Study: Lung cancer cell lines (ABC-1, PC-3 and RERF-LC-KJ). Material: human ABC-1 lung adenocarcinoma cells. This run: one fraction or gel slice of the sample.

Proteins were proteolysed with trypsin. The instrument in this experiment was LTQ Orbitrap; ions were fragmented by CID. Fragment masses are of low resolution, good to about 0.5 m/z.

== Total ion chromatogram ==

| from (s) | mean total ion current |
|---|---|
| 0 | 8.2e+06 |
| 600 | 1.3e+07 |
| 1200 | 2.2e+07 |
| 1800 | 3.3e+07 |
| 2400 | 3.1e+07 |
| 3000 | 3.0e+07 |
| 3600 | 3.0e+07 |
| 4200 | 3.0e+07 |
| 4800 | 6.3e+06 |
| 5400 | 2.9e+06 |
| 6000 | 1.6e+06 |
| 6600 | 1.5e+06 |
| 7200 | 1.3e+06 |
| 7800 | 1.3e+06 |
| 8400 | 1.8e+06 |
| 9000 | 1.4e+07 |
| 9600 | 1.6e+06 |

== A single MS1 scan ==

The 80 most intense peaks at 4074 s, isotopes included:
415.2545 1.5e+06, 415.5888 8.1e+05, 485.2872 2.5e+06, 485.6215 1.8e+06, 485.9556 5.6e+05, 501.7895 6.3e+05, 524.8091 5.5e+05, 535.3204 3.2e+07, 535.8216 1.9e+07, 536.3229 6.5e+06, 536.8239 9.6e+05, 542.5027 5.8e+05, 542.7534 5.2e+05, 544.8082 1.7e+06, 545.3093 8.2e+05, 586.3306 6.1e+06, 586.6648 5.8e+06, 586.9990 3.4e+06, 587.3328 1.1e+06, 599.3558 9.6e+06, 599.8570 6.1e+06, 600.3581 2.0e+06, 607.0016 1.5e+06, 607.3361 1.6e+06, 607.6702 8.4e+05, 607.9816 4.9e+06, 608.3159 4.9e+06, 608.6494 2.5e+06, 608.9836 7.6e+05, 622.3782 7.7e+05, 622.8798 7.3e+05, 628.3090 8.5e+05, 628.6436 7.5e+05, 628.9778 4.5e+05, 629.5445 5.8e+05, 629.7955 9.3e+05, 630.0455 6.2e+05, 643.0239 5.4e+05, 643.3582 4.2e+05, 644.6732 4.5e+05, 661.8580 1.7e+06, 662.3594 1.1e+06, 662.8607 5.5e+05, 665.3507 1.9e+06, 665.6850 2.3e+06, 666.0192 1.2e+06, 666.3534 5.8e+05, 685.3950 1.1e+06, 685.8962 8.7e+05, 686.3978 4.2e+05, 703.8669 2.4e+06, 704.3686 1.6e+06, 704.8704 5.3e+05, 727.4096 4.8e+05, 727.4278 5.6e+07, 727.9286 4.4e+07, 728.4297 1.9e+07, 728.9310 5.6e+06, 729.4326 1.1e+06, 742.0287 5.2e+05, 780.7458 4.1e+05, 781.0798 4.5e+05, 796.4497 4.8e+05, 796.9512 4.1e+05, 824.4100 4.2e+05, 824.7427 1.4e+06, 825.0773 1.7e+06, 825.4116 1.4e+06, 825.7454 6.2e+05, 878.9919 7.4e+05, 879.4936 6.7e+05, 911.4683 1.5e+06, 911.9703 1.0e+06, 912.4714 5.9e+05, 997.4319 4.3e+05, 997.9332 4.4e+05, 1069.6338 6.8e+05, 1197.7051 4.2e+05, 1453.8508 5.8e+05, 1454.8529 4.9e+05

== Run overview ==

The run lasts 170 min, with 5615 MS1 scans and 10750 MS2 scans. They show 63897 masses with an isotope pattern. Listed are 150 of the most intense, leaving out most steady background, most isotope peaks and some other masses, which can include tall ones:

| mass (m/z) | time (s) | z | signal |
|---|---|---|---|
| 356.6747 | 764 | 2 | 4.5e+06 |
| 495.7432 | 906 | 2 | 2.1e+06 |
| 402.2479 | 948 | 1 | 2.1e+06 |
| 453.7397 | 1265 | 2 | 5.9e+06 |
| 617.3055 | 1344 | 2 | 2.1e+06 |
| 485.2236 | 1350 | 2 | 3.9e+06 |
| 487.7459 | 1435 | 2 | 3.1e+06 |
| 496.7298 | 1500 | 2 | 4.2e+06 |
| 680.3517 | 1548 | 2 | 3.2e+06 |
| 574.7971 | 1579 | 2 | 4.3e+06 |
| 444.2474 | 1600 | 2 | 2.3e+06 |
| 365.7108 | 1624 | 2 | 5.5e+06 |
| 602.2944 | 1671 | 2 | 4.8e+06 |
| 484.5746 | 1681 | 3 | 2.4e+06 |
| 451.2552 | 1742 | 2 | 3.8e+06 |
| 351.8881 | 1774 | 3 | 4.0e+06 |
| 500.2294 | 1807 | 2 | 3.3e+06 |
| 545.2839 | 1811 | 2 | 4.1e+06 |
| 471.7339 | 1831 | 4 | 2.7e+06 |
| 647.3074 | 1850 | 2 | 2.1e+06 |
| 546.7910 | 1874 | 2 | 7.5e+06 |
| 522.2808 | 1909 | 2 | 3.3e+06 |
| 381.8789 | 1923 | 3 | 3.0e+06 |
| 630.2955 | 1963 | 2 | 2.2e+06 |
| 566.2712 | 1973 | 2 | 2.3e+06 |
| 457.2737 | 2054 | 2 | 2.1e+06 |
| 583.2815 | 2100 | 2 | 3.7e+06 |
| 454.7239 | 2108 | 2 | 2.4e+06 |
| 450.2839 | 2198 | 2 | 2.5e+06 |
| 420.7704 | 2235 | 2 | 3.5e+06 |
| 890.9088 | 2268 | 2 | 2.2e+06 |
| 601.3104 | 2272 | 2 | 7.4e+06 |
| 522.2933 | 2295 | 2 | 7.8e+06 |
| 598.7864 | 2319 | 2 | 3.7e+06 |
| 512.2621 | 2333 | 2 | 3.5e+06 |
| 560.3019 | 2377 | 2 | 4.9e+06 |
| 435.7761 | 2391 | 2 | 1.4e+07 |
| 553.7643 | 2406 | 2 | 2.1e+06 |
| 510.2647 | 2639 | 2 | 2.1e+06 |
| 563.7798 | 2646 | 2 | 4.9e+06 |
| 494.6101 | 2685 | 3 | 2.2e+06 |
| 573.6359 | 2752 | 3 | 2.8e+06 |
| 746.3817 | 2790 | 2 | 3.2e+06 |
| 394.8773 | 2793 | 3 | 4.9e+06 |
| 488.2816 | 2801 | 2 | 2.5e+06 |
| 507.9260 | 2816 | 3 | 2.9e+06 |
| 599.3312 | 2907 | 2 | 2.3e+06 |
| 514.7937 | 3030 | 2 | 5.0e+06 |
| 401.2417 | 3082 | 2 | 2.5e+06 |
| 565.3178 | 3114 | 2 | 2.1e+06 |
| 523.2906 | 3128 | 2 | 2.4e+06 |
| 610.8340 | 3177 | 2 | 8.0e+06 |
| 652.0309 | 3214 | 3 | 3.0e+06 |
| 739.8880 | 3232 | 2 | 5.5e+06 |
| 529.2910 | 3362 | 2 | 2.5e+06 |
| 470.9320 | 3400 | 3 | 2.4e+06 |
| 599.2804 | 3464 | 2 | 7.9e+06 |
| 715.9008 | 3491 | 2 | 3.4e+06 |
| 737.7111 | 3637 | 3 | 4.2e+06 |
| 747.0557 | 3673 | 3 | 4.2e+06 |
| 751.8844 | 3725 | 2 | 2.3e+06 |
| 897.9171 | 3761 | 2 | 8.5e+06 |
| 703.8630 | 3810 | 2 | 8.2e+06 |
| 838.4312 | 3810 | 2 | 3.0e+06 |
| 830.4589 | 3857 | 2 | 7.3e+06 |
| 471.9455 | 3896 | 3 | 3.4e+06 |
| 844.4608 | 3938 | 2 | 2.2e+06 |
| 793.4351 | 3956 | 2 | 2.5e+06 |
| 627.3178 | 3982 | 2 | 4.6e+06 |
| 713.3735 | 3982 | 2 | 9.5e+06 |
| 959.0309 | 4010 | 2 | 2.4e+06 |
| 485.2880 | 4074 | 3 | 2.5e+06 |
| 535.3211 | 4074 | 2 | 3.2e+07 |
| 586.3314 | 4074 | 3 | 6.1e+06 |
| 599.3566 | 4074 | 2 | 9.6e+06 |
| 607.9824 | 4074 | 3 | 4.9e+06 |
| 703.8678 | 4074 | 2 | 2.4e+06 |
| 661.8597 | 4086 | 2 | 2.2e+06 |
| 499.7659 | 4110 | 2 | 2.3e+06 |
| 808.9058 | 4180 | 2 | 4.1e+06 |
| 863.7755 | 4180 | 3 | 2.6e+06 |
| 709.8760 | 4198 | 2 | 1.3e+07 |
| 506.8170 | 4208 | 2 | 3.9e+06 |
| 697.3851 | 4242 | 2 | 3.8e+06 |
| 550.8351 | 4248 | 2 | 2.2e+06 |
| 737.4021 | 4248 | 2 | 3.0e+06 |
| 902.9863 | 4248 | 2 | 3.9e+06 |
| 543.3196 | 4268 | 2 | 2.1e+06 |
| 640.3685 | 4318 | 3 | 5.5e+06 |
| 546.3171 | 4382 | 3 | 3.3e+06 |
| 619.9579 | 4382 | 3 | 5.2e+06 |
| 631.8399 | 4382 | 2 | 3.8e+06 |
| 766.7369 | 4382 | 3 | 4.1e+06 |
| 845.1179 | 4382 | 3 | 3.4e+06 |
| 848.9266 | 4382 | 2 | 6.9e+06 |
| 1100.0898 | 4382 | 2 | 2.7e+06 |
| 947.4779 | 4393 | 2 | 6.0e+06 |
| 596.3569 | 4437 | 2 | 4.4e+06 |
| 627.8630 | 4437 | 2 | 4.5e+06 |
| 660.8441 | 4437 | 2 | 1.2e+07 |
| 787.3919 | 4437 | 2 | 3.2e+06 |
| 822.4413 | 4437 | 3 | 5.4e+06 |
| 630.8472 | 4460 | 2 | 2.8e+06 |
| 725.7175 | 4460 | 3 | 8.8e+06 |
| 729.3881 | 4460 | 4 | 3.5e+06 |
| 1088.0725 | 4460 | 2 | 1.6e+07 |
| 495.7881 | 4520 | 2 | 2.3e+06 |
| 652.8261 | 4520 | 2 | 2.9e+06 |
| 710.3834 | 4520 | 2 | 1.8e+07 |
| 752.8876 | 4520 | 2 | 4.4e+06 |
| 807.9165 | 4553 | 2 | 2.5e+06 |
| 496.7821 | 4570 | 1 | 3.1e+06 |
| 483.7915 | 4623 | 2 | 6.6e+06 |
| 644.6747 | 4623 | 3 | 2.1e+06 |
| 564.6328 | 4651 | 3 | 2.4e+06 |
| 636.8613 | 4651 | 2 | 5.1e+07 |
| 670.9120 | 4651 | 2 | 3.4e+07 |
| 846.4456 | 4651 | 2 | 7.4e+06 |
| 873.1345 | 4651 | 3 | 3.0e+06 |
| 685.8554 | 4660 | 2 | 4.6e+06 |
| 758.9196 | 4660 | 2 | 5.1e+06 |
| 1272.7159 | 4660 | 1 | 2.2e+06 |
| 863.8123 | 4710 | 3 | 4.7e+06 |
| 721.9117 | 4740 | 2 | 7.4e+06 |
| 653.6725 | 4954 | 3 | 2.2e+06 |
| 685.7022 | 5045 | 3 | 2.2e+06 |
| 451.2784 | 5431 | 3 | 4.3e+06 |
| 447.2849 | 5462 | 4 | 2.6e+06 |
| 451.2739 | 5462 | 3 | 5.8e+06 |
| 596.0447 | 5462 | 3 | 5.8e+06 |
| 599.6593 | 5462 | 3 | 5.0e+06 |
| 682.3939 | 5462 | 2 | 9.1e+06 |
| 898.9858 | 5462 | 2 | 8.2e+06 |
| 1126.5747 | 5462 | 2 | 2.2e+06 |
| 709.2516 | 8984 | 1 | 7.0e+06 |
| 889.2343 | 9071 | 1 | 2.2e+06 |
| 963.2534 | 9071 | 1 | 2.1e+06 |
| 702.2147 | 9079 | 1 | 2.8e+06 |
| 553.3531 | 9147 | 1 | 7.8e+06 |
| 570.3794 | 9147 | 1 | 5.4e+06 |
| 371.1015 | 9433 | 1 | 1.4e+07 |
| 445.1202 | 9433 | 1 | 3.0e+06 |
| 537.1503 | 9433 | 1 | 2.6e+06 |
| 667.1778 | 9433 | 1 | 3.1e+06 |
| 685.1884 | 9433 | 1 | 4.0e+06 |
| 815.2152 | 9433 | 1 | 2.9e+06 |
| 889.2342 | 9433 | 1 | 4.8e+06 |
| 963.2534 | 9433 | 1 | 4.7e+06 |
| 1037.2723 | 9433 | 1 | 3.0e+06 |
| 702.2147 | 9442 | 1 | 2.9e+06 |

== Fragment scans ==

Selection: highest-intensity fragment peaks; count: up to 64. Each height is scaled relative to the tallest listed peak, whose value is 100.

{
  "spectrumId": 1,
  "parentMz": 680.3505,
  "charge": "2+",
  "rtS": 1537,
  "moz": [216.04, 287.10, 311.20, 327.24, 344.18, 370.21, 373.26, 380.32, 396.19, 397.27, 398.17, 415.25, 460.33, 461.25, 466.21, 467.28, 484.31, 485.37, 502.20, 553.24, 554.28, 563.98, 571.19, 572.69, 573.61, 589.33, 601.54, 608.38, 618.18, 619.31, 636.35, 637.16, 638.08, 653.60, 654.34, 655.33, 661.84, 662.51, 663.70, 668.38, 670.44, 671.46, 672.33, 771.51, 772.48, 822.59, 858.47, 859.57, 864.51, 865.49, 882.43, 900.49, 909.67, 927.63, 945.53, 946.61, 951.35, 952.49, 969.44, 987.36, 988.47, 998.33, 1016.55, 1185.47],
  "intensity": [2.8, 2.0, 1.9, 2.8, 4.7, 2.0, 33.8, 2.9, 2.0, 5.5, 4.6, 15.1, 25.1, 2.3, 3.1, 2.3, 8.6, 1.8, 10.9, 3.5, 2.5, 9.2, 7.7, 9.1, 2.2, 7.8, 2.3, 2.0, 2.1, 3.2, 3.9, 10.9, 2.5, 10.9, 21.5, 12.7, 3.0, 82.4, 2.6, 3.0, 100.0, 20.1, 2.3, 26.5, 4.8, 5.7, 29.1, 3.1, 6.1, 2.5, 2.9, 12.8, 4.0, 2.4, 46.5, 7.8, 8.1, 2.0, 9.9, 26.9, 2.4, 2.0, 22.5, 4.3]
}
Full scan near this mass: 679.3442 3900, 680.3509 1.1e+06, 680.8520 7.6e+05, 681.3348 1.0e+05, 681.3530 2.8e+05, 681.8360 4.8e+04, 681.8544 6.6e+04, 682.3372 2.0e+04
Rank 1: SGAQASSTPLSPTR
Chance of being right: 99%
Explained peaks: b3 at 216.04 | b4-17 at 327.24 | b4 at 344.18 | y3 at 373.26 | b5-18 at 397.27 | b5 at 415.25 | y4 at 460.33 | y4 isotope at 461.25 | b6-18 at 484.31 | b6 at 502.20 | y11-18^2+ at 563.98 | b7-18 at 571.19 | b7 at 589.33 | y12^2+ at 608.38 | y13^2+ at 637.16 | y6 at 670.44 | y7 at 771.51 | y7 isotope at 772.48 | y8 at 858.47 | y8 isotope at 859.57 | b10-18 at 882.43 | b10 at 900.49 | y9-18 at 927.63 | y9 at 945.53 | y9 isotope at 946.61 | b11-18 at 969.44 | y10 at 1016.55 | b13 at 1185.47

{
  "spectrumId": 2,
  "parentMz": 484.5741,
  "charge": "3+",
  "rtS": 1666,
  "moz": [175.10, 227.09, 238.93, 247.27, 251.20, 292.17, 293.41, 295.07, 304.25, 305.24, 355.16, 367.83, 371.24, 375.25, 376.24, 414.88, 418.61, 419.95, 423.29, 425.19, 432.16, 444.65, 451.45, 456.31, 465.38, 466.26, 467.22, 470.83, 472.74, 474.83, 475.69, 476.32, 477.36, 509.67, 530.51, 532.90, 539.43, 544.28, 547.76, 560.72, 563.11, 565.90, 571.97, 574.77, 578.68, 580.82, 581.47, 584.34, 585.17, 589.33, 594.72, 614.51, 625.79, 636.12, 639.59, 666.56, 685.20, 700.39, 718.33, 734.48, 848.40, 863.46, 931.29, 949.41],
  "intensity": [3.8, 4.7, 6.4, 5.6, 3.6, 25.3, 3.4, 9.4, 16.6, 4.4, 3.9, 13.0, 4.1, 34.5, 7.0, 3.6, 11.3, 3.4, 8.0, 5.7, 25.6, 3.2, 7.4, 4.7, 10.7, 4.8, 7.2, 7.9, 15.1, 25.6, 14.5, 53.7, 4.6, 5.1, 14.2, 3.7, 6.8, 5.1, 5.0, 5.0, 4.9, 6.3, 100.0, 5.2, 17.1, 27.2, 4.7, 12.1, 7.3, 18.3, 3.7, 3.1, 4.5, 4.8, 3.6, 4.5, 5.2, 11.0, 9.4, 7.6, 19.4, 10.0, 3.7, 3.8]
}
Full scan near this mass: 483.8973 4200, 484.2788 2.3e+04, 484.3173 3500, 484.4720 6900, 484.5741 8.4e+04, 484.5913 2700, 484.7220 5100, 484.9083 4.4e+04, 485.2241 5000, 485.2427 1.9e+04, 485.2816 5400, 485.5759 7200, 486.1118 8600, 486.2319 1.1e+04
Rank 1: YKPESEELTAER
Chance of being right: 99%
Explained peaks: y1 at 175.10 | b2 at 292.17 | y2 at 304.25 | b6^2+ at 367.83 | b3-18 at 371.24 | y3 at 375.25 | y3 isotope at 376.24 | b7^2+ at 432.16 | y4 at 476.32 | y4 isotope at 477.36 | b9-18^2+ at 530.51 | b9^2+ at 539.43 | y10-18^2+ at 571.97 | y10^2+ at 580.82 | y5 at 589.33 | y6-18 at 700.39 | y6 at 718.33 | b6 at 734.48 | b7 at 863.46

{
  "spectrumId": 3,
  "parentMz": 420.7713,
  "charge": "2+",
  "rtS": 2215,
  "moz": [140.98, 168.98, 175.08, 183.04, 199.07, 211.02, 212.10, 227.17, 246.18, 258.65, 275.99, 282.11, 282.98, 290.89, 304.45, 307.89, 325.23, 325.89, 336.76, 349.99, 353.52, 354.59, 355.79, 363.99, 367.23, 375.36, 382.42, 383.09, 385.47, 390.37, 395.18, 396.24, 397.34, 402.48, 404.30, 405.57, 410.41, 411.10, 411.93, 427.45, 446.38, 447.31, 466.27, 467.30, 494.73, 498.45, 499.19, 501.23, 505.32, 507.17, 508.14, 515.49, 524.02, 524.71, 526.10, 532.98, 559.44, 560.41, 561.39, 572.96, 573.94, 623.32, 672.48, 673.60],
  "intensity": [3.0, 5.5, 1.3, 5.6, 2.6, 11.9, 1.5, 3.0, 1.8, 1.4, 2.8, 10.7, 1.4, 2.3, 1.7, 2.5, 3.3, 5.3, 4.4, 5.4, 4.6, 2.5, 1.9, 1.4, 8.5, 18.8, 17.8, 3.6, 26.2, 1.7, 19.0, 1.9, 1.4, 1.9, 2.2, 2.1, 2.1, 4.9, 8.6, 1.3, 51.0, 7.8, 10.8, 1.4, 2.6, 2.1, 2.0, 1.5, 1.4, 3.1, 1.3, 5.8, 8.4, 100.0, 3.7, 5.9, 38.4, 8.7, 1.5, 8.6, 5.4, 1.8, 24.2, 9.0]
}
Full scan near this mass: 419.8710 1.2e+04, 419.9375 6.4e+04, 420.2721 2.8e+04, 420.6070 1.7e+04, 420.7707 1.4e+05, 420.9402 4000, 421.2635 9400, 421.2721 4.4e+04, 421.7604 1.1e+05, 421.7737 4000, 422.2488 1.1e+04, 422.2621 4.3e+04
Rank 1: APIIAVTR
Chance of being right: 99%
Explained peaks: a2 at 140.98 | b2 at 168.98 | b3 at 282.11 | a4 at 367.23 | y3 at 375.36 | y7^2+ at 385.47 | b4 at 395.18 | b4 isotope at 396.24 | precursor-18^2+ at 411.93 | y4 at 446.38 | y4 isotope at 447.31 | b5 at 466.27 | b5 isotope at 467.30 | y5 at 559.44 | y5 isotope at 560.41 | y6 at 672.48 | y6 isotope at 673.60

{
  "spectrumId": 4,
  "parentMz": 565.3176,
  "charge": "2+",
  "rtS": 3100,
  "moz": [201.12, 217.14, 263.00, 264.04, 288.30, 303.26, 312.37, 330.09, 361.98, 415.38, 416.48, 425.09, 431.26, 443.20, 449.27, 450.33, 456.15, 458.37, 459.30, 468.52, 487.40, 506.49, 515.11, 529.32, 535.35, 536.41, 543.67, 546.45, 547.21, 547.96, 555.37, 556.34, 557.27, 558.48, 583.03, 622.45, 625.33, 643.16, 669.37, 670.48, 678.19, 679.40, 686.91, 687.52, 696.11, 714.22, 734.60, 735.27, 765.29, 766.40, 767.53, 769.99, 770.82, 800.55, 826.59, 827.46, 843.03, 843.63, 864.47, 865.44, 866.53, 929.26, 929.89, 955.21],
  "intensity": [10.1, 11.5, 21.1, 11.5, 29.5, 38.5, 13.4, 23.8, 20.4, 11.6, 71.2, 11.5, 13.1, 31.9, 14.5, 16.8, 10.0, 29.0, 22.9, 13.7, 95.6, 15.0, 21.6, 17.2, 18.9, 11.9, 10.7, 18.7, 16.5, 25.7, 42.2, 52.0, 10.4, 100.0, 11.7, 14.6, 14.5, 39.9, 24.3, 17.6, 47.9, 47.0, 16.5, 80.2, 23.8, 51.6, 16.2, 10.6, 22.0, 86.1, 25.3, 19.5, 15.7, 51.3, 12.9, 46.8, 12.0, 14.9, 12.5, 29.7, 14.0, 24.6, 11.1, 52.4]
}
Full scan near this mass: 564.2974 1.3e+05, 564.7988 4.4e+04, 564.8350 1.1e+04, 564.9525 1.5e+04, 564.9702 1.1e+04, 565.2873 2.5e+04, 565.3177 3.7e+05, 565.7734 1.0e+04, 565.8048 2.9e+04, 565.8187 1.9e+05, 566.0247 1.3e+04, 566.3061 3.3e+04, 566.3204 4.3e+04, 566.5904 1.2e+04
Rank 1: LSELEAALQR
Chance of being right: 99%
Explained peaks: b2 at 201.12 | y2 at 303.26 | b3 at 330.09 | y3 at 416.48 | b4 at 443.20 | y4 at 487.40 | precursor-18^2+ at 556.34 | y5 at 558.48 | b6-18 at 625.33 | b6 at 643.16 | y6-18 at 669.37 | y6 at 687.52 | b7 at 714.22 | y7 at 800.55 | b8 at 827.46

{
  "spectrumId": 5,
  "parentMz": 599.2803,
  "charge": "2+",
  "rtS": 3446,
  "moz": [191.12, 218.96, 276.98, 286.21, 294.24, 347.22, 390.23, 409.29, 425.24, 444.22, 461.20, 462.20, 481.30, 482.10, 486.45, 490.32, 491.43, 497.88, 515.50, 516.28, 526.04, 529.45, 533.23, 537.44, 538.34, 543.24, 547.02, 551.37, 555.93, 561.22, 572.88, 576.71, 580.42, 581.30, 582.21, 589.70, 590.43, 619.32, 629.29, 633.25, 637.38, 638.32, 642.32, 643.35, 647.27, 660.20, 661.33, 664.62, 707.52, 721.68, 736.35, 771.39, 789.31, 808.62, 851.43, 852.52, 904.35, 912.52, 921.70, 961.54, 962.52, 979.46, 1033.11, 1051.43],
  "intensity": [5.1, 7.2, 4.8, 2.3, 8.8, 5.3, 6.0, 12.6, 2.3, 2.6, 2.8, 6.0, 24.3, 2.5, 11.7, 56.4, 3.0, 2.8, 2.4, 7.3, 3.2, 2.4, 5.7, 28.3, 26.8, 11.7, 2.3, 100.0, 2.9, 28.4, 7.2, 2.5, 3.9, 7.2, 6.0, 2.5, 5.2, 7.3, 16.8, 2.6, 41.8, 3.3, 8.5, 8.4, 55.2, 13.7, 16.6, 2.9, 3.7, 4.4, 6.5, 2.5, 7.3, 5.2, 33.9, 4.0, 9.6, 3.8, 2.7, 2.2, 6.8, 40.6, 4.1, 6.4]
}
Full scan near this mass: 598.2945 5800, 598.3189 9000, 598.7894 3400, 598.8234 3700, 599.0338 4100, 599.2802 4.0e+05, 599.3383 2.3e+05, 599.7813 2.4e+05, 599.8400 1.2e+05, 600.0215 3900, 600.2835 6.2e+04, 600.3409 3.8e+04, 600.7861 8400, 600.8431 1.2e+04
Rank 1: SMQDVVEDFK
Chance of being right: 99%
Explained peaks: a2 at 191.12 | y2 at 294.24 | b3 at 347.22 | y3 at 409.29 | b4-18 at 444.22 | b4 at 462.20 | y8-18^2+ at 481.30 | y8^2+ at 490.32 | a5 at 533.23 | b5-18 at 543.24 | b5 at 561.22 | y5-18 at 619.32 | y5 at 637.38 | y5 isotope at 638.32 | b6-18 at 642.32 | b6 at 660.20 | y6 at 736.35 | b7-18 at 771.39 | b7 at 789.31 | y7 at 851.43 | y7 isotope at 852.52 | b8 at 904.35 | y8-18 at 961.54 | y8-17 at 962.52 | y8 at 979.46 | b9 at 1051.43

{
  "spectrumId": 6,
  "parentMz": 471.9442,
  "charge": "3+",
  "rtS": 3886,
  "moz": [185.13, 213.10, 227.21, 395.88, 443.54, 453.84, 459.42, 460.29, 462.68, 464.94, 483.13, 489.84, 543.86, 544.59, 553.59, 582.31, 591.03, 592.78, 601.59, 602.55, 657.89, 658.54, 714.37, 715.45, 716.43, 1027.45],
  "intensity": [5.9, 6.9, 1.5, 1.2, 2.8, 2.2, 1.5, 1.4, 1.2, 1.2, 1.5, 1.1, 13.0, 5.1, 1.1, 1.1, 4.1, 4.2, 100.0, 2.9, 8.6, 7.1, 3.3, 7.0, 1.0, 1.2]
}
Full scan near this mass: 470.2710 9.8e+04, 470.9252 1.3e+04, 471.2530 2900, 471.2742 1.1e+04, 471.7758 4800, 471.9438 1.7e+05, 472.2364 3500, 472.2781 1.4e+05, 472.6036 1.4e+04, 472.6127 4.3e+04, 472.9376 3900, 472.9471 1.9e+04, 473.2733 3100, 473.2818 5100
Rank 1: VLDPFTIKPLDR
Chance of being right: 90%
Explained peaks: a2 at 185.13 | b2 at 213.10 | y9^2+ at 543.86 | y10^2+ at 601.59 | y11^2+ at 657.89

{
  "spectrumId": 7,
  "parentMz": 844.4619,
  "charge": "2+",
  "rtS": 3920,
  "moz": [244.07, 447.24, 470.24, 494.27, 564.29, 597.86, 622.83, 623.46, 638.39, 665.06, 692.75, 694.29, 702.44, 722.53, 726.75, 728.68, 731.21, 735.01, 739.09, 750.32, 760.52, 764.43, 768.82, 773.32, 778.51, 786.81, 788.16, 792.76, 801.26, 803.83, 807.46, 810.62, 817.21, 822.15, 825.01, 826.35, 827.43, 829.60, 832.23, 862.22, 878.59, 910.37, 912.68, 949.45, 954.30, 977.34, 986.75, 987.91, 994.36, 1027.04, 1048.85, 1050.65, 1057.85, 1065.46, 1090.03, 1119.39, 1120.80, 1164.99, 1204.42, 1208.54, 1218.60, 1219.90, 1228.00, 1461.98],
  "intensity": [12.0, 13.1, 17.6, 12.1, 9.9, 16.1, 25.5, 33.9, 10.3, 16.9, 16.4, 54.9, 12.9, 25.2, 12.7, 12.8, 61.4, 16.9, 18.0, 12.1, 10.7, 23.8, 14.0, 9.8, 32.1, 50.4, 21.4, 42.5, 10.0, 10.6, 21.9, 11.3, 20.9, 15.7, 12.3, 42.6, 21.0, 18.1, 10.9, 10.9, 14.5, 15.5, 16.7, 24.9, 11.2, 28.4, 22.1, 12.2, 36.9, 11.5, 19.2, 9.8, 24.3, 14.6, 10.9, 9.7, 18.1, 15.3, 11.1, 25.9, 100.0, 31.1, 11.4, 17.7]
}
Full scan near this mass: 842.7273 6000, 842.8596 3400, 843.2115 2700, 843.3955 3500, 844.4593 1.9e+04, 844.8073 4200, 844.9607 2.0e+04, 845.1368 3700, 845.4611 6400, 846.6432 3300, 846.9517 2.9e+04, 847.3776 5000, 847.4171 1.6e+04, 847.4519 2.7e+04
Rank 1: IINEPTAAAIAYGLDR
Chance of being right: 98%
Explained peaks: b4 at 470.24 | y5 at 623.46 | y6 at 694.29 | y14^2+ at 731.21 | y15^2+ at 788.16 | y7 at 807.46 | y8 at 878.59 | y9 at 949.45 | b10 at 994.36 | b11 at 1065.46 | y12 at 1218.60

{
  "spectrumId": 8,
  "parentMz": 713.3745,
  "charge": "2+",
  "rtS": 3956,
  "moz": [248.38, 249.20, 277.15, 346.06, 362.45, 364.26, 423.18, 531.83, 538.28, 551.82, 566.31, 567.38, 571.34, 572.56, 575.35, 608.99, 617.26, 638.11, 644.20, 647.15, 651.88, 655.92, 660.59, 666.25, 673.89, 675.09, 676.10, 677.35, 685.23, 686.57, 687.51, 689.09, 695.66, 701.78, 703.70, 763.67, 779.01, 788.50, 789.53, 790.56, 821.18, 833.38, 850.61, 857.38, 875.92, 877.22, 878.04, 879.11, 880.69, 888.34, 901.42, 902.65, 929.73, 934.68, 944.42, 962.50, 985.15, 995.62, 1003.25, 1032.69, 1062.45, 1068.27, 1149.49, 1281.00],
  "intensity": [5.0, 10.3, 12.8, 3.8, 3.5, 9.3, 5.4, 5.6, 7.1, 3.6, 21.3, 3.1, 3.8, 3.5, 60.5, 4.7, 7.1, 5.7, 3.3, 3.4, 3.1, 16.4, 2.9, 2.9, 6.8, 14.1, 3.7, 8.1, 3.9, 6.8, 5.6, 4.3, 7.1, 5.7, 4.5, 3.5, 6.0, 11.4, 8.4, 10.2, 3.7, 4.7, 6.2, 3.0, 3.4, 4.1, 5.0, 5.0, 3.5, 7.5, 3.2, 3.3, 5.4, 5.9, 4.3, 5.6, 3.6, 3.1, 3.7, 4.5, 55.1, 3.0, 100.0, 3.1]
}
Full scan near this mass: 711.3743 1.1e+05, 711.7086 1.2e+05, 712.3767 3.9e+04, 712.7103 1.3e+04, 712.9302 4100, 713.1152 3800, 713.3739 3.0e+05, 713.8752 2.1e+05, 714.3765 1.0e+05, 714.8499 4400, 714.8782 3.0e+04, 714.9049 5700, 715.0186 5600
Rank 1: YISPDQLADLYK
Chance of being right: 99%
Explained peaks: a2 at 249.20 | b2 at 277.15 | b3-18 at 346.06 | b3 at 364.26 | y3 at 423.18 | y4 at 538.28 | y10-18^2+ at 566.31 | y10^2+ at 575.35 | y7-17 at 833.38 | b8 at 888.34 | y9 at 1062.45 | y10 at 1149.49

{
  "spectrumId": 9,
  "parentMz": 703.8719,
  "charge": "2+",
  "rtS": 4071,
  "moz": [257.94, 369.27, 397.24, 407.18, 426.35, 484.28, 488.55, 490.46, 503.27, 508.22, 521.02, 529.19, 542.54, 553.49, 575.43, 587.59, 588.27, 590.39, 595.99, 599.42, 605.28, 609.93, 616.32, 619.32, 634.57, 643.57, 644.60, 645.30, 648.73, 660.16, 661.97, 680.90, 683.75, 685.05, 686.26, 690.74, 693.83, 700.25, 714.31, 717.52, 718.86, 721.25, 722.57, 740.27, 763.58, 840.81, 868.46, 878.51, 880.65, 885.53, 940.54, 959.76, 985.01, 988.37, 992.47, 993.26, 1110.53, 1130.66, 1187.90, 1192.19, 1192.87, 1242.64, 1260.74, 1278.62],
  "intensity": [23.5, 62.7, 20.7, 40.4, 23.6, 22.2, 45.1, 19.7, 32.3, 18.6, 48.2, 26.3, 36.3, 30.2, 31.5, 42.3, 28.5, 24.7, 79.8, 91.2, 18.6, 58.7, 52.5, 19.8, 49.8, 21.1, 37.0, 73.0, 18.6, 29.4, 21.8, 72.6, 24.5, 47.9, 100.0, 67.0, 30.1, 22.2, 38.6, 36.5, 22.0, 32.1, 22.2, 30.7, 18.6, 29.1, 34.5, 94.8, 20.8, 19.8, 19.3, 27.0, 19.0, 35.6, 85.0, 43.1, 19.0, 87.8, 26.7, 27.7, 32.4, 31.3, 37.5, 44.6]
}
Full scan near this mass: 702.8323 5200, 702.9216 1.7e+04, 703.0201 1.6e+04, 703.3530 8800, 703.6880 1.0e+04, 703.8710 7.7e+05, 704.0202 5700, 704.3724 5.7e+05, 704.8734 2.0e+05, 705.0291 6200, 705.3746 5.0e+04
Rank 1: VDSLNDEINFLK
Chance of being right: 90%
Explained peaks: b4-18 at 397.24 | y3 at 407.18 | y4-18 at 503.27 | b5 at 529.19 | y9^2+ at 553.49 | y5 at 634.57 | y6 at 763.58 | b8-18 at 868.46 | y7 at 878.51 | y8 at 992.47 | y10 at 1192.87 | b11-18 at 1242.64 | b11 at 1260.74

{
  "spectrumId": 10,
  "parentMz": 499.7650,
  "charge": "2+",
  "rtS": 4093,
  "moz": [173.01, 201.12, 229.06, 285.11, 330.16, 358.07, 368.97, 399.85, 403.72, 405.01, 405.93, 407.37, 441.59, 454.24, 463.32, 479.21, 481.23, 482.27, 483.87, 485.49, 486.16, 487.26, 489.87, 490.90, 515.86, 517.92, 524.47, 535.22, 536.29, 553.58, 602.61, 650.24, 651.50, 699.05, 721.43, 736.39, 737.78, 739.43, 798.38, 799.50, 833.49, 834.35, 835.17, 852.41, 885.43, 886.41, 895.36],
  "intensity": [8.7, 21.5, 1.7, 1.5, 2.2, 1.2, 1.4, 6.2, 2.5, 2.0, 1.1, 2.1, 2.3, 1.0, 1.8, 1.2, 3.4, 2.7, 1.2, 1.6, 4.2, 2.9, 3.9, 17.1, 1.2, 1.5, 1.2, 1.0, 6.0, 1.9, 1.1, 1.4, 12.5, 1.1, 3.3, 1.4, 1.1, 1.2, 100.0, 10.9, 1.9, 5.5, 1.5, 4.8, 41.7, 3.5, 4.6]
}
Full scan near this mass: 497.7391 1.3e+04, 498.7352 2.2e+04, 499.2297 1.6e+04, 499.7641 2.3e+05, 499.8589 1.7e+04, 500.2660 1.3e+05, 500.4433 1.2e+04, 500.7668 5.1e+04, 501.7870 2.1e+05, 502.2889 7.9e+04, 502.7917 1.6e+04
Rank 1: ISFDEFIK
Chance of being right: 99%
Explained peaks: a2 at 173.01 | b2 at 201.12 | b3-18 at 330.16 | y6^2+ at 399.85 | y3 at 407.37 | precursor-18^2+ at 490.90 | y4 at 536.29 | y5 at 651.50 | b6-18 at 721.43 | y6 at 798.38 | y6 isotope at 799.50 | b7-18 at 834.35 | b7-18 isotope at 835.17 | b7 at 852.41 | y7 at 885.43 | y7 isotope at 886.41

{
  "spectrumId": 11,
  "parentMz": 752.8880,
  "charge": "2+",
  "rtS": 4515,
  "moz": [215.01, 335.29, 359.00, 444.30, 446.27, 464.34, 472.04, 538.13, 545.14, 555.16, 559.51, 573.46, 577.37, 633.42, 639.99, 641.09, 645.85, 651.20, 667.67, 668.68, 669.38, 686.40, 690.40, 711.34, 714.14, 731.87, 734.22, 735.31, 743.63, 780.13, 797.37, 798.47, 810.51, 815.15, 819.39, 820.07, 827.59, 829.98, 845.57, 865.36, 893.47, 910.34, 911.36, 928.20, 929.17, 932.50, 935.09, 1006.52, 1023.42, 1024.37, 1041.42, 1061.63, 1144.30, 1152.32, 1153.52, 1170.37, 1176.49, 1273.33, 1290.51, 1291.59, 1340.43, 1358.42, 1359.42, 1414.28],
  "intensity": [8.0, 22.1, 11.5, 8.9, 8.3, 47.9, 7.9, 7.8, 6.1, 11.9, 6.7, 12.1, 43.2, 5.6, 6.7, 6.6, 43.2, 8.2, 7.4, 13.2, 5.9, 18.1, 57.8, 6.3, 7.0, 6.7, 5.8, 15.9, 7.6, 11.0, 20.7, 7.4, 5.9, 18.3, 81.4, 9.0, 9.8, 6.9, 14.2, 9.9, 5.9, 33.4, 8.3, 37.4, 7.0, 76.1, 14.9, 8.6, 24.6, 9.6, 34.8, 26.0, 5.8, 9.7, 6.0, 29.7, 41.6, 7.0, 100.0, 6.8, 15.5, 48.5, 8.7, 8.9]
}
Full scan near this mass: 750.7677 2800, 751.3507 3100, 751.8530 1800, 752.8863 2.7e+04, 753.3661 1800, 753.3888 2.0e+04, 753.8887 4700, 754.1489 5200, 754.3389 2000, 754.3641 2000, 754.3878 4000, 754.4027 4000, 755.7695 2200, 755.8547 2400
Rank 1: TLNDELEIIEGMK
Chance of being right: 99%
Explained peaks: b2 at 215.01 | y3 at 335.29 | b4 at 444.30 | y4-18 at 446.27 | y4 at 464.34 | a5 at 545.14 | b5-18 at 555.16 | b5 at 573.46 | y5 at 577.37 | y11^2+ at 645.85 | b6-17 at 669.38 | b6 at 686.40 | y6 at 690.40 | b7-18 at 797.37 | b7 at 815.15 | y7 at 819.39 | b8-18 at 910.34 | b8-18 isotope at 911.36 | b8 at 928.20 | b8 isotope at 929.17 | y8 at 932.50 | b9-18 at 1023.42 | b9-18 isotope at 1024.37 | b9 at 1041.42 | y9 at 1061.63 | b10 at 1170.37 | y10 at 1176.49 | y11 at 1290.51 | y11 isotope at 1291.59 | b12-18 at 1340.43 | b12 at 1358.42 | b12 isotope at 1359.42

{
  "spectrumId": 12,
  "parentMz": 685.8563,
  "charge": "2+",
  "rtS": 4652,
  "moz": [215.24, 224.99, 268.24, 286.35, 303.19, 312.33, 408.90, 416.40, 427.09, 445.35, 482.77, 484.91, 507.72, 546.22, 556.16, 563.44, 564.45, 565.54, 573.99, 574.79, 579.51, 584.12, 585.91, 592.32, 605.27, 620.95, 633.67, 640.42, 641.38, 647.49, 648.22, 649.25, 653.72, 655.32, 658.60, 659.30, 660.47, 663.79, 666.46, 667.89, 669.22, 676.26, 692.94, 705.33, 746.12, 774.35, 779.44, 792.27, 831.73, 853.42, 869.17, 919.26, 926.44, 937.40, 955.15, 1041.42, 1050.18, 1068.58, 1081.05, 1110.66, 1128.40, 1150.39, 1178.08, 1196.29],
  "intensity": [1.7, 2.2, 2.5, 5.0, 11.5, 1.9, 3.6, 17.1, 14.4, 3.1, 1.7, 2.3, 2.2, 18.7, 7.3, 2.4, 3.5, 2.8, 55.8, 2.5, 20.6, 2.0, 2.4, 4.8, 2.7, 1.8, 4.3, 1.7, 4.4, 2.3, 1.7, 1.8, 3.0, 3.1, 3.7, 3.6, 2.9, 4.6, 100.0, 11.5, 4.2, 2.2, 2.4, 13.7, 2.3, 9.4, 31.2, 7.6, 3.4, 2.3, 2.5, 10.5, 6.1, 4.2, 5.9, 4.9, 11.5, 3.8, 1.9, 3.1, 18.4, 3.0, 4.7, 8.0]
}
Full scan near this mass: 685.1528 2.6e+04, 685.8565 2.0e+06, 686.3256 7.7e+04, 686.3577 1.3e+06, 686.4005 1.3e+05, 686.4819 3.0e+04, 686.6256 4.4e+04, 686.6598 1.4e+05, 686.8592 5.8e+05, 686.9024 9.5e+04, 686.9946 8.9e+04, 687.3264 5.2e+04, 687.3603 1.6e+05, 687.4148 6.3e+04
Rank 1: ELSDFISYLQR
Chance of being right: 99%
Explained peaks: b2-18 at 224.99 | y2 at 303.19 | y3 at 416.40 | b4-18 at 427.09 | b4 at 445.35 | y4 at 579.51 | b5 at 592.32 | y5 at 666.46 | b6 at 705.33 | b7-18 at 774.35 | y6 at 779.44 | b7 at 792.27 | y7 at 926.44 | b8-18 at 937.40 | y8 at 1041.42 | b9 at 1068.58 | y9-18 at 1110.66 | y9 at 1128.40

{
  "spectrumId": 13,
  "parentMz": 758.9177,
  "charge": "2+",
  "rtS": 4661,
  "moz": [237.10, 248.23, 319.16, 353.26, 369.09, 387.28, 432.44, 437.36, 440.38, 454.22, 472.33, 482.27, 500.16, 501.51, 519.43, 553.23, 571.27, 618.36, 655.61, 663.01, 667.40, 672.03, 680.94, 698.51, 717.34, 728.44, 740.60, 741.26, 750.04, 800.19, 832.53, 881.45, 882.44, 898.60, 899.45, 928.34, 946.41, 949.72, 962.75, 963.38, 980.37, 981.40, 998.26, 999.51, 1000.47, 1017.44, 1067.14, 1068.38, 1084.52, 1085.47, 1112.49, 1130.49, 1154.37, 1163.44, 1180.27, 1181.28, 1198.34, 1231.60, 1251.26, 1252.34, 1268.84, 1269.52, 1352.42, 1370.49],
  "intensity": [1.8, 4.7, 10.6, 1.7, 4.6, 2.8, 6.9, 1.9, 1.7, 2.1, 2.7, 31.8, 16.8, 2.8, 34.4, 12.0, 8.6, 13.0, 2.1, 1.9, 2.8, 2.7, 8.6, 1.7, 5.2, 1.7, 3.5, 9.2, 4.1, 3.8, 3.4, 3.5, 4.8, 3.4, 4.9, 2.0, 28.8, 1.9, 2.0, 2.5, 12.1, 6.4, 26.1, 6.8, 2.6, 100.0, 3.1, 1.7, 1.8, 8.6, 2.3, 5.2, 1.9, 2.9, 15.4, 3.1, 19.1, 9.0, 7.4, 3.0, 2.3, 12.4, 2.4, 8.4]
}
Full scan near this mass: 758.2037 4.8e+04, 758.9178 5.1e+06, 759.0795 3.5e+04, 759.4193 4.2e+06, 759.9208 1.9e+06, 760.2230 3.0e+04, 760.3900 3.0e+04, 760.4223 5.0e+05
Rank 1: GVETIANDVVSLATK
Chance of being right: 99%
Explained peaks: y2 at 248.23 | y3 at 319.16 | b4-18 at 369.09 | b4 at 387.28 | a5 at 472.33 | b5-18 at 482.27 | b5 at 500.16 | y5 at 519.43 | b6-18 at 553.23 | b6 at 571.27 | y6 at 618.36 | b7-18 at 667.40 | y13^2+ at 680.94 | y7 at 717.34 | precursor-18^2+ at 750.04 | b8 at 800.19 | y8 at 832.53 | b9-18 at 881.45 | b9-17 at 882.44 | b9 at 899.45 | y9 at 946.41 | b10-18 at 980.37 | b10 at 998.26 | y10 at 1017.44 | b11 at 1085.47 | y11-18 at 1112.49 | y11 at 1130.49 | b12 at 1198.34 | y12 at 1231.60 | b13 at 1269.52 | b14 at 1370.49

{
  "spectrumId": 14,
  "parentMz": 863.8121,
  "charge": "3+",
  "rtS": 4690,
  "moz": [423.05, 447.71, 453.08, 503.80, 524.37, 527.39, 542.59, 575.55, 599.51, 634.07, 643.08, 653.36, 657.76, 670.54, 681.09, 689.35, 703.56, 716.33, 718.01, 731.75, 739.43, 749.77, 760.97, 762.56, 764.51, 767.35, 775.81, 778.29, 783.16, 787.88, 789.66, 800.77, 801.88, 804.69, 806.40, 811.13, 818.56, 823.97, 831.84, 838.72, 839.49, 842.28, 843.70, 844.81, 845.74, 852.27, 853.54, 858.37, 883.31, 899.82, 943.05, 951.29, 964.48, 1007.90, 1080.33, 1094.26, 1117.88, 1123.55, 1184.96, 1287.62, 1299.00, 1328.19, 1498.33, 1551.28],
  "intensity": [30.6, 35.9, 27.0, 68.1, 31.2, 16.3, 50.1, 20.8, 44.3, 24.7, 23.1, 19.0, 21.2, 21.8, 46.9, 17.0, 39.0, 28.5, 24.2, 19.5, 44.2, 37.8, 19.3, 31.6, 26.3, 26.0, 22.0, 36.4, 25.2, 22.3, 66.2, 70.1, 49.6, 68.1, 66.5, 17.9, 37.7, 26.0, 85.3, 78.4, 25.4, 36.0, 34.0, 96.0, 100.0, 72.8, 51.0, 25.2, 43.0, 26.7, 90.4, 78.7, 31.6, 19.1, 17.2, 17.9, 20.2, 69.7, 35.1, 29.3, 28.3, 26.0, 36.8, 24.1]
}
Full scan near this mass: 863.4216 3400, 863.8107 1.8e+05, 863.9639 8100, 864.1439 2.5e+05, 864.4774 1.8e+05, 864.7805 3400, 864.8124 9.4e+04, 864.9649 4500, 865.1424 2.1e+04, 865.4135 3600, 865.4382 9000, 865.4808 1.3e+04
Rank 1: IITITGTQDQIQNAQYLLQNSVK
Chance of being right: 90%
Explained peaks: b5 at 542.59 | y5 at 575.55 | b6 at 599.51 | y6-18 at 670.54 | y12^2+ at 703.56 | b14^2+ at 749.77 | b15-18^2+ at 804.69 | y14^2+ at 823.97 | y8 at 964.48 | b11 at 1184.96

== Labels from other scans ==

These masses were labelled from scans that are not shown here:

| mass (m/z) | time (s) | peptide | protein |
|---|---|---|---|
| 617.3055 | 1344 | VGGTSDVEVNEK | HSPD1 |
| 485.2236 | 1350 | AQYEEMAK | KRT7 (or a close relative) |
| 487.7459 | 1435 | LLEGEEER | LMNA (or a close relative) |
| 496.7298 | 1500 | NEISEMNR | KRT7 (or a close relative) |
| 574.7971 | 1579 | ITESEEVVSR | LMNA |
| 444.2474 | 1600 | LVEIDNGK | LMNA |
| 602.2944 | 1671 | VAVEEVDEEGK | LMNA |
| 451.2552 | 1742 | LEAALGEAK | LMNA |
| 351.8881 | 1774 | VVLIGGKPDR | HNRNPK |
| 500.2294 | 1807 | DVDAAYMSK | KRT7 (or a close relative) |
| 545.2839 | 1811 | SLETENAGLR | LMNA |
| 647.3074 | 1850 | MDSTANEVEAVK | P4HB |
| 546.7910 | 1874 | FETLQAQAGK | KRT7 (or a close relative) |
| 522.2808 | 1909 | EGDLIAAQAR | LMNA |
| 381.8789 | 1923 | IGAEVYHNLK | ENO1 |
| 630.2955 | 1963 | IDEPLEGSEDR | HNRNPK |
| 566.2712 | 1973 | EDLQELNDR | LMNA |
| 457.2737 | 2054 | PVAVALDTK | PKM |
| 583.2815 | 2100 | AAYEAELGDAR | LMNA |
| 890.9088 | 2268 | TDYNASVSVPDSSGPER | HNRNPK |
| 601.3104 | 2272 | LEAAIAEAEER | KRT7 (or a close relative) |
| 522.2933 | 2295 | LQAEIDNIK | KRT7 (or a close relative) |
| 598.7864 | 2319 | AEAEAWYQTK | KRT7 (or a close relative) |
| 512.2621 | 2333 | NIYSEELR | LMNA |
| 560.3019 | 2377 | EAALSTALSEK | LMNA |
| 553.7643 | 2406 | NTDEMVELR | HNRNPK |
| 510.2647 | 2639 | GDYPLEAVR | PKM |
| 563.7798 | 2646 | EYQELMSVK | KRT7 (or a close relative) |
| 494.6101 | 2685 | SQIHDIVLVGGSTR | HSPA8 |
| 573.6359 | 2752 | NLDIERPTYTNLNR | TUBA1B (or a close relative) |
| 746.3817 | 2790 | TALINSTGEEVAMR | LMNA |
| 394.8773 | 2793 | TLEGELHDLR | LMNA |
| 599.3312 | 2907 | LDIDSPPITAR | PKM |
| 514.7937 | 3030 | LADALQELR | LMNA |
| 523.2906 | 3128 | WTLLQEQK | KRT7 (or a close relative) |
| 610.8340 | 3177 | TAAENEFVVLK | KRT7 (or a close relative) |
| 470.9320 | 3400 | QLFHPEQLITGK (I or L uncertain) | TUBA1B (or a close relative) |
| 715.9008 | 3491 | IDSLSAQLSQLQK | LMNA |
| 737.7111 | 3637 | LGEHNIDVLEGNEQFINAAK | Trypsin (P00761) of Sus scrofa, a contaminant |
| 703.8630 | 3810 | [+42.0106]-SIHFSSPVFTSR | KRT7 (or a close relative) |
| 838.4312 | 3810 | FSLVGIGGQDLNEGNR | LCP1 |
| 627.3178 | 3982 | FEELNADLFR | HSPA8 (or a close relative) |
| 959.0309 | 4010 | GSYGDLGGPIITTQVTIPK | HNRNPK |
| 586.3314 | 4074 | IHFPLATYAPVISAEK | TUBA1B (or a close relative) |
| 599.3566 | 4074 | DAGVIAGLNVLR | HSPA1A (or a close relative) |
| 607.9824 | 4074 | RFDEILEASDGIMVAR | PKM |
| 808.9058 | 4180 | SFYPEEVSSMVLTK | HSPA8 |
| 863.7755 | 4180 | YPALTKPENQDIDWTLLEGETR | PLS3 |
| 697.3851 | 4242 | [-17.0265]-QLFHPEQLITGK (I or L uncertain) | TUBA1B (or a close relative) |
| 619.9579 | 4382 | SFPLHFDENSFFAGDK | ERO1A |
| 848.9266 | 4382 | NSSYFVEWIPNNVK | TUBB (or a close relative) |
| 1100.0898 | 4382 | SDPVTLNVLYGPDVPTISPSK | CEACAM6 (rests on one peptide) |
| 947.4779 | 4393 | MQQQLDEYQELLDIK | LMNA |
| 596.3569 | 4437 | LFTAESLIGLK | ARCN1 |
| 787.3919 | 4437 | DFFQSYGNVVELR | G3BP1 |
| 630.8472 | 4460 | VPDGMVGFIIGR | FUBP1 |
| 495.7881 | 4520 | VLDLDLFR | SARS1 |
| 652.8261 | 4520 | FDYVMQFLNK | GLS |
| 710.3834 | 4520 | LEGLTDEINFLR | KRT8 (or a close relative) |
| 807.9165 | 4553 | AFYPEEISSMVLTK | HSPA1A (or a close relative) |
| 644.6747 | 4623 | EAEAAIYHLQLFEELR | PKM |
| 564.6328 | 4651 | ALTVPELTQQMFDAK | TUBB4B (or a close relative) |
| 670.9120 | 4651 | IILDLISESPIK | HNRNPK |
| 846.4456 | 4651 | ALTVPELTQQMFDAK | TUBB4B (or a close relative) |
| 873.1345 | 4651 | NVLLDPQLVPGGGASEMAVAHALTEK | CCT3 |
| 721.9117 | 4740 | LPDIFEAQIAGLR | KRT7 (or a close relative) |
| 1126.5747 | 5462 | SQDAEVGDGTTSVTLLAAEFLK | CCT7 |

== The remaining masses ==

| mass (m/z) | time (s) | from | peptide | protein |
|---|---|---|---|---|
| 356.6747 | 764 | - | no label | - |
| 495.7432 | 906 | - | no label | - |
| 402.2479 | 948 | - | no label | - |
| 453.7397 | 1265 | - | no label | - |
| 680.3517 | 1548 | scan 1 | SGAQASSTPLSPTR | LMNA |
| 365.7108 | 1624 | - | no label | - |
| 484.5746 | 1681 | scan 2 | YKPESEELTAER | P4HB |
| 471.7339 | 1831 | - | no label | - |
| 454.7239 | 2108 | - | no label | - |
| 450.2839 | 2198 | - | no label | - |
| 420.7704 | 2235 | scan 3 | APIIAVTR | PKM |
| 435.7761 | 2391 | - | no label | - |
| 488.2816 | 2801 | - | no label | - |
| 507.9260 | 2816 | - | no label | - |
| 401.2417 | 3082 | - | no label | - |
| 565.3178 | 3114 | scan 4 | LSELEAALQR | KRT8 (or a close relative) |
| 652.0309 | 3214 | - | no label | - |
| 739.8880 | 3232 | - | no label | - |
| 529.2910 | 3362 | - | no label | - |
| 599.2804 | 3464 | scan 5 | SMQDVVEDFK | KRT7 (or a close relative) |
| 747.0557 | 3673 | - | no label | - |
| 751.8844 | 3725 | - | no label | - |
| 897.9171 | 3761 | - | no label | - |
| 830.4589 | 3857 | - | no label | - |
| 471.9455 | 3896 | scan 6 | VLDPFTIKPLDR | TKT |
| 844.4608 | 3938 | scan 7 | IINEPTAAAIAYGLDR | HSPA1A (or a close relative) |
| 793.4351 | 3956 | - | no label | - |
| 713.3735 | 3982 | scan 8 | YISPDQLADLYK | ENO1 |
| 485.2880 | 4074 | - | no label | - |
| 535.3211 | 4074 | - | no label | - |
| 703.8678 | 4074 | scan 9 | VDSLNDEINFLK | KRT4 (or a close relative), a contaminant |
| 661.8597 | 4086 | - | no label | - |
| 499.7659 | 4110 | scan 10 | ISFDEFIK | LCP1 |
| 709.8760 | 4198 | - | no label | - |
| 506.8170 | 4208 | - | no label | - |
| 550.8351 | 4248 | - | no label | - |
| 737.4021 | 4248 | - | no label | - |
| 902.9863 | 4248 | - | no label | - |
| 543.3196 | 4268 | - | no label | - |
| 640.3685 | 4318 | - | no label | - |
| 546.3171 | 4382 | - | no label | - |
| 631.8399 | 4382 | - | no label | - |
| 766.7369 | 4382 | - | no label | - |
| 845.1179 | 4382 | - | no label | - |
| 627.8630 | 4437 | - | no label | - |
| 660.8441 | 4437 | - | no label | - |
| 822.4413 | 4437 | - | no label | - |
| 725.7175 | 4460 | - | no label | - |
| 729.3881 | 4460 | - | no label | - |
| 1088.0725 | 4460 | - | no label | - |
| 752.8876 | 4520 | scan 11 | TLNDELEIIEGMK | HSPD1 |
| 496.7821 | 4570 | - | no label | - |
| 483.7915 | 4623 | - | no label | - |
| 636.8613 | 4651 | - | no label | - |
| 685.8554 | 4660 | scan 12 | ELSDFISYLQR | PDIA3 |
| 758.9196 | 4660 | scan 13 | GVETIANDVVSLATK | DLAT |
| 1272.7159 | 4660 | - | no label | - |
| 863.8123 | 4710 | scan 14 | IITITGTQDQIQNAQYLLQNSVK | HNRNPK |
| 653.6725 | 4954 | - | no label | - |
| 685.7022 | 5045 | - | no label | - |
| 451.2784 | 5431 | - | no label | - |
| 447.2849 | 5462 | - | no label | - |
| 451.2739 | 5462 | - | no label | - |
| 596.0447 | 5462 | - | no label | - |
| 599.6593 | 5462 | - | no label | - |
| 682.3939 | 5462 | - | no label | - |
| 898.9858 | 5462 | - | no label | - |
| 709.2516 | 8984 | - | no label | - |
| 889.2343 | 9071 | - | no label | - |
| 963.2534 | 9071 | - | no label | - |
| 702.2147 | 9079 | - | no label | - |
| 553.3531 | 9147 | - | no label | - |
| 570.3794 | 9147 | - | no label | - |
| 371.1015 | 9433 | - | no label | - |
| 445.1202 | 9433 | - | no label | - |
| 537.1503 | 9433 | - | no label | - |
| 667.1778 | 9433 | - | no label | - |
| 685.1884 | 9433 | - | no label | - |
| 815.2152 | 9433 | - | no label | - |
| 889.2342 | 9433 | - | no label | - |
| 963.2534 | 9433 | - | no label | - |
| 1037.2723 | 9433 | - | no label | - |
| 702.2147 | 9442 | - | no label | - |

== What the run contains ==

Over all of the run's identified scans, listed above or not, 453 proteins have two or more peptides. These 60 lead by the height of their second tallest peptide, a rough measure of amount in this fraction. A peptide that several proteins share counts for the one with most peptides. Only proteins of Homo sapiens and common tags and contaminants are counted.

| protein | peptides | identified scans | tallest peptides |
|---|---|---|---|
| Keratin, type II cytoskeletal 7 (KRT7, P08729) | 28 | 86 | 5.6e+07 8.2e+06 8.0e+06 |
| Keratin, type II cytoskeletal 8 (KRT8, P05787) | 32 | 54 | 1.8e+07 7.8e+06 4.3e+06 |
| Prelamin-A/C (LMNA, P02545) | 46 | 106 | 6.0e+06 5.0e+06 4.9e+06 |
| Heterogeneous nuclear ribonucleoprotein K (HNRNPK, P61978) | 21 | 48 | 3.4e+07 4.7e+06 4.0e+06 |
| Protein disulfide-isomerase (P4HB, P07237) | 32 | 53 | 4.7e+06 4.3e+06 2.4e+06 |
| Trypsin (P00761, Sus scrofa), a common contaminant | 8 | 19 | 1.0e+07 4.2e+06 1.5e+06 |
| Heat shock cognate 71 kDa protein (HSPA8, P11142) | 24 | 48 | 4.6e+06 4.1e+06 4.0e+06 |
| Tubulin alpha-1B chain (TUBA1B, P68363) (or a close relative) | 20 | 38 | 6.1e+06 3.8e+06 2.8e+06 |
| Pyruvate kinase PKM (PKM, P14618) | 35 | 65 | 4.9e+06 3.5e+06 2.6e+06 |
| Alpha-enolase (ENO1, P06733) | 14 | 34 | 9.5e+06 3.0e+06 1.9e+06 |
| Endoplasmic reticulum chaperone BiP (HSPA5, P11021) | 25 | 38 | 5.0e+06 2.9e+06 1.6e+06 |
| Heat shock 70 kDa protein 1A (HSPA1A, P0DMV8) | 18 | 37 | 9.6e+06 2.5e+06 2.2e+06 |
| Plastin-2 (LCP1, P13796) | 26 | 38 | 3.0e+06 2.3e+06 1.7e+06 |
| 60 kDa heat shock protein, mitochondrial (HSPD1, P10809) | 25 | 45 | 4.4e+06 2.1e+06 2.0e+06 |
| Plastin-3 (PLS3, P13797) | 37 | 68 | 2.6e+06 2.0e+06 1.9e+06 |
| T-complex protein 1 subunit gamma (CCT3, P49368) | 21 | 28 | 3.0e+06 2.0e+06 1.1e+06 |
| ERO1-like protein alpha (ERO1A, Q96HE7) | 16 | 25 | 5.2e+06 2.0e+06 1.8e+06 |
| Elongation factor 1-alpha 1 (EEF1A1, P68104) (or a close relative) | 13 | 17 | 2.6e+06 2.0e+06 1.1e+06 |
| Ras GTPase-activating protein-binding protein 1 (G3BP1, Q13283) | 16 | 25 | 3.2e+06 1.9e+06 7.9e+05 |
| Transketolase (TKT, P29401) | 18 | 24 | 3.4e+06 1.7e+06 1.5e+06 |
| Actin, cytoplasmic 2 (ACTG1, P63261) (or a close relative) | 14 | 24 | 2.0e+06 1.7e+06 1.5e+06 |
| Albumin (ALB, P02769, Bos taurus), a common contaminant | 23 | 30 | 2.5e+06 1.6e+06 1.6e+06 |
| RNA-binding protein FUS (FUS, P35637) | 10 | 14 | 2.0e+06 1.6e+06 1.6e+06 |
| Stress-70 protein, mitochondrial (HSPA9, P38646) | 29 | 38 | 1.6e+06 1.5e+06 1.1e+06 |
| Tubulin beta chain (TUBB, P07437) | 22 | 45 | 6.9e+06 1.4e+06 1.1e+06 |
| Bifunctional purine biosynthesis protein ATIC (ATIC, P31939) | 28 | 38 | 1.7e+06 1.4e+06 8.5e+05 |
| Dihydrolipoyllysine-residue acetyltransferase component of pyruvate dehydrogenase complex, mitochondrial (DLAT, P10515) | 14 | 18 | 5.1e+06 1.4e+06 9.4e+05 |
| Tubulin beta-4B chain (TUBB4B, P68371) | 4 | 9 | 7.4e+06 1.2e+06 7.8e+05 |
| Polyadenylate-binding protein 1 (PABPC1, P11940) | 30 | 44 | 1.5e+06 1.1e+06 1.1e+06 |
| Stress-induced-phosphoprotein 1 (STIP1, P31948) | 29 | 36 | 1.2e+06 1.0e+06 8.9e+05 |
| T-complex protein 1 subunit eta (CCT7, Q99832) | 13 | 16 | 2.2e+06 1.0e+06 4.5e+05 |
| Protein disulfide-isomerase A3 (PDIA3, P30101) | 18 | 23 | 4.6e+06 9.6e+05 9.5e+05 |
| Cytoskeleton-associated protein 4 (CKAP4, Q07065) | 31 | 39 | 1.1e+06 9.1e+05 8.7e+05 |
| KH domain-containing, RNA-binding, signal transduction-associated protein 1 (KHDRBS1, Q07666) | 10 | 11 | 1.5e+06 8.8e+05 3.9e+05 |
| Arginine--tRNA ligase, cytoplasmic (RARS1, P54136) | 15 | 15 | 1.7e+06 8.5e+05 2.5e+05 |
| Heterogeneous nuclear ribonucleoprotein Q (SYNCRIP, O60506) | 21 | 28 | 1.6e+06 8.3e+05 8.0e+05 |
| Probable ATP-dependent RNA helicase DDX17 (DDX17, Q92841) | 22 | 26 | 1.8e+06 8.0e+05 7.5e+05 |
| Probable ATP-dependent RNA helicase DDX5 (DDX5, P17844) | 18 | 20 | 8.1e+05 8.0e+05 6.1e+05 |
| Alpha-2-HS-glycoprotein (AHSG, P12763, Bos taurus), a common contaminant | 9 | 16 | 1.2e+06 7.6e+05 5.6e+05 |
| Heterogeneous nuclear ribonucleoprotein L (HNRNPL, P14866) | 19 | 28 | 1.3e+06 7.5e+05 7.4e+05 |
| Far upstream element-binding protein 1 (FUBP1, Q96AE4) | 17 | 22 | 2.8e+06 7.4e+05 5.3e+05 |
| Glutaminase kidney isoform, mitochondrial (GLS, O94925) | 9 | 11 | 2.9e+06 7.2e+05 4.3e+05 |
| EH domain-containing protein 4 (EHD4, Q9H223) | 18 | 22 | 1.7e+06 7.0e+05 6.1e+05 |
| Electrogenic aspartate/glutamate antiporter SLC25A13, mitochondrial (SLC25A13, Q9UJS0) | 10 | 10 | 1.5e+06 6.4e+05 9.6e+04 |
| X-ray repair cross-complementing protein 6 (XRCC6, P12956) | 18 | 22 | 1.2e+06 6.3e+05 6.1e+05 |
| T-complex protein 1 subunit zeta (CCT6A, P40227) | 14 | 15 | 1.4e+06 6.3e+05 5.4e+05 |
| T-complex protein 1 subunit theta (CCT8, P50990) | 20 | 23 | 8.8e+05 5.7e+05 5.3e+05 |
| Phenylalanine--tRNA ligase beta subunit (FARSB, Q9NSD9) | 12 | 13 | 5.7e+05 5.6e+05 2.4e+05 |
| T-complex protein 1 subunit alpha (TCP1, P17987) | 18 | 22 | 6.4e+05 5.5e+05 5.4e+05 |
| Retinaldehyde dehydrogenase 3 (ALDH1A3, P47895) | 16 | 16 | 1.1e+06 5.4e+05 4.1e+05 |
| Serine--tRNA ligase, cytoplasmic (SARS1, P49591) | 10 | 10 | 2.3e+06 5.4e+05 2.6e+05 |
| Lamin-B2 (LMNB2, Q03252) | 26 | 30 | 6.5e+05 5.2e+05 5.2e+05 |
| Calreticulin (CALR, P27797) | 12 | 17 | 5.7e+05 4.9e+05 3.4e+05 |
| Coiled-coil domain-containing protein 6 (CCDC6, Q16204) | 17 | 20 | 1.6e+06 4.8e+05 4.6e+05 |
| Insulin-like growth factor 2 mRNA-binding protein 3 (IGF2BP3, O00425) | 16 | 20 | 5.1e+05 4.8e+05 4.1e+05 |
| WD repeat-containing protein 1 (WDR1, O75083) | 13 | 13 | 5.2e+05 4.8e+05 4.5e+05 |
| T-complex protein 1 subunit epsilon (CCT5, P48643) | 17 | 19 | 5.0e+05 4.7e+05 4.3e+05 |
| Heterogeneous nuclear ribonucleoprotein M (HNRNPM, P52272) | 33 | 42 | 5.6e+05 4.6e+05 3.8e+05 |
| Nicotinamide phosphoribosyltransferase (NAMPT, P43490) | 15 | 17 | 5.5e+05 4.6e+05 3.9e+05 |
| Adenylyl cyclase-associated protein 1 (CAP1, Q01518) | 11 | 14 | 2.0e+06 4.6e+05 4.6e+05 |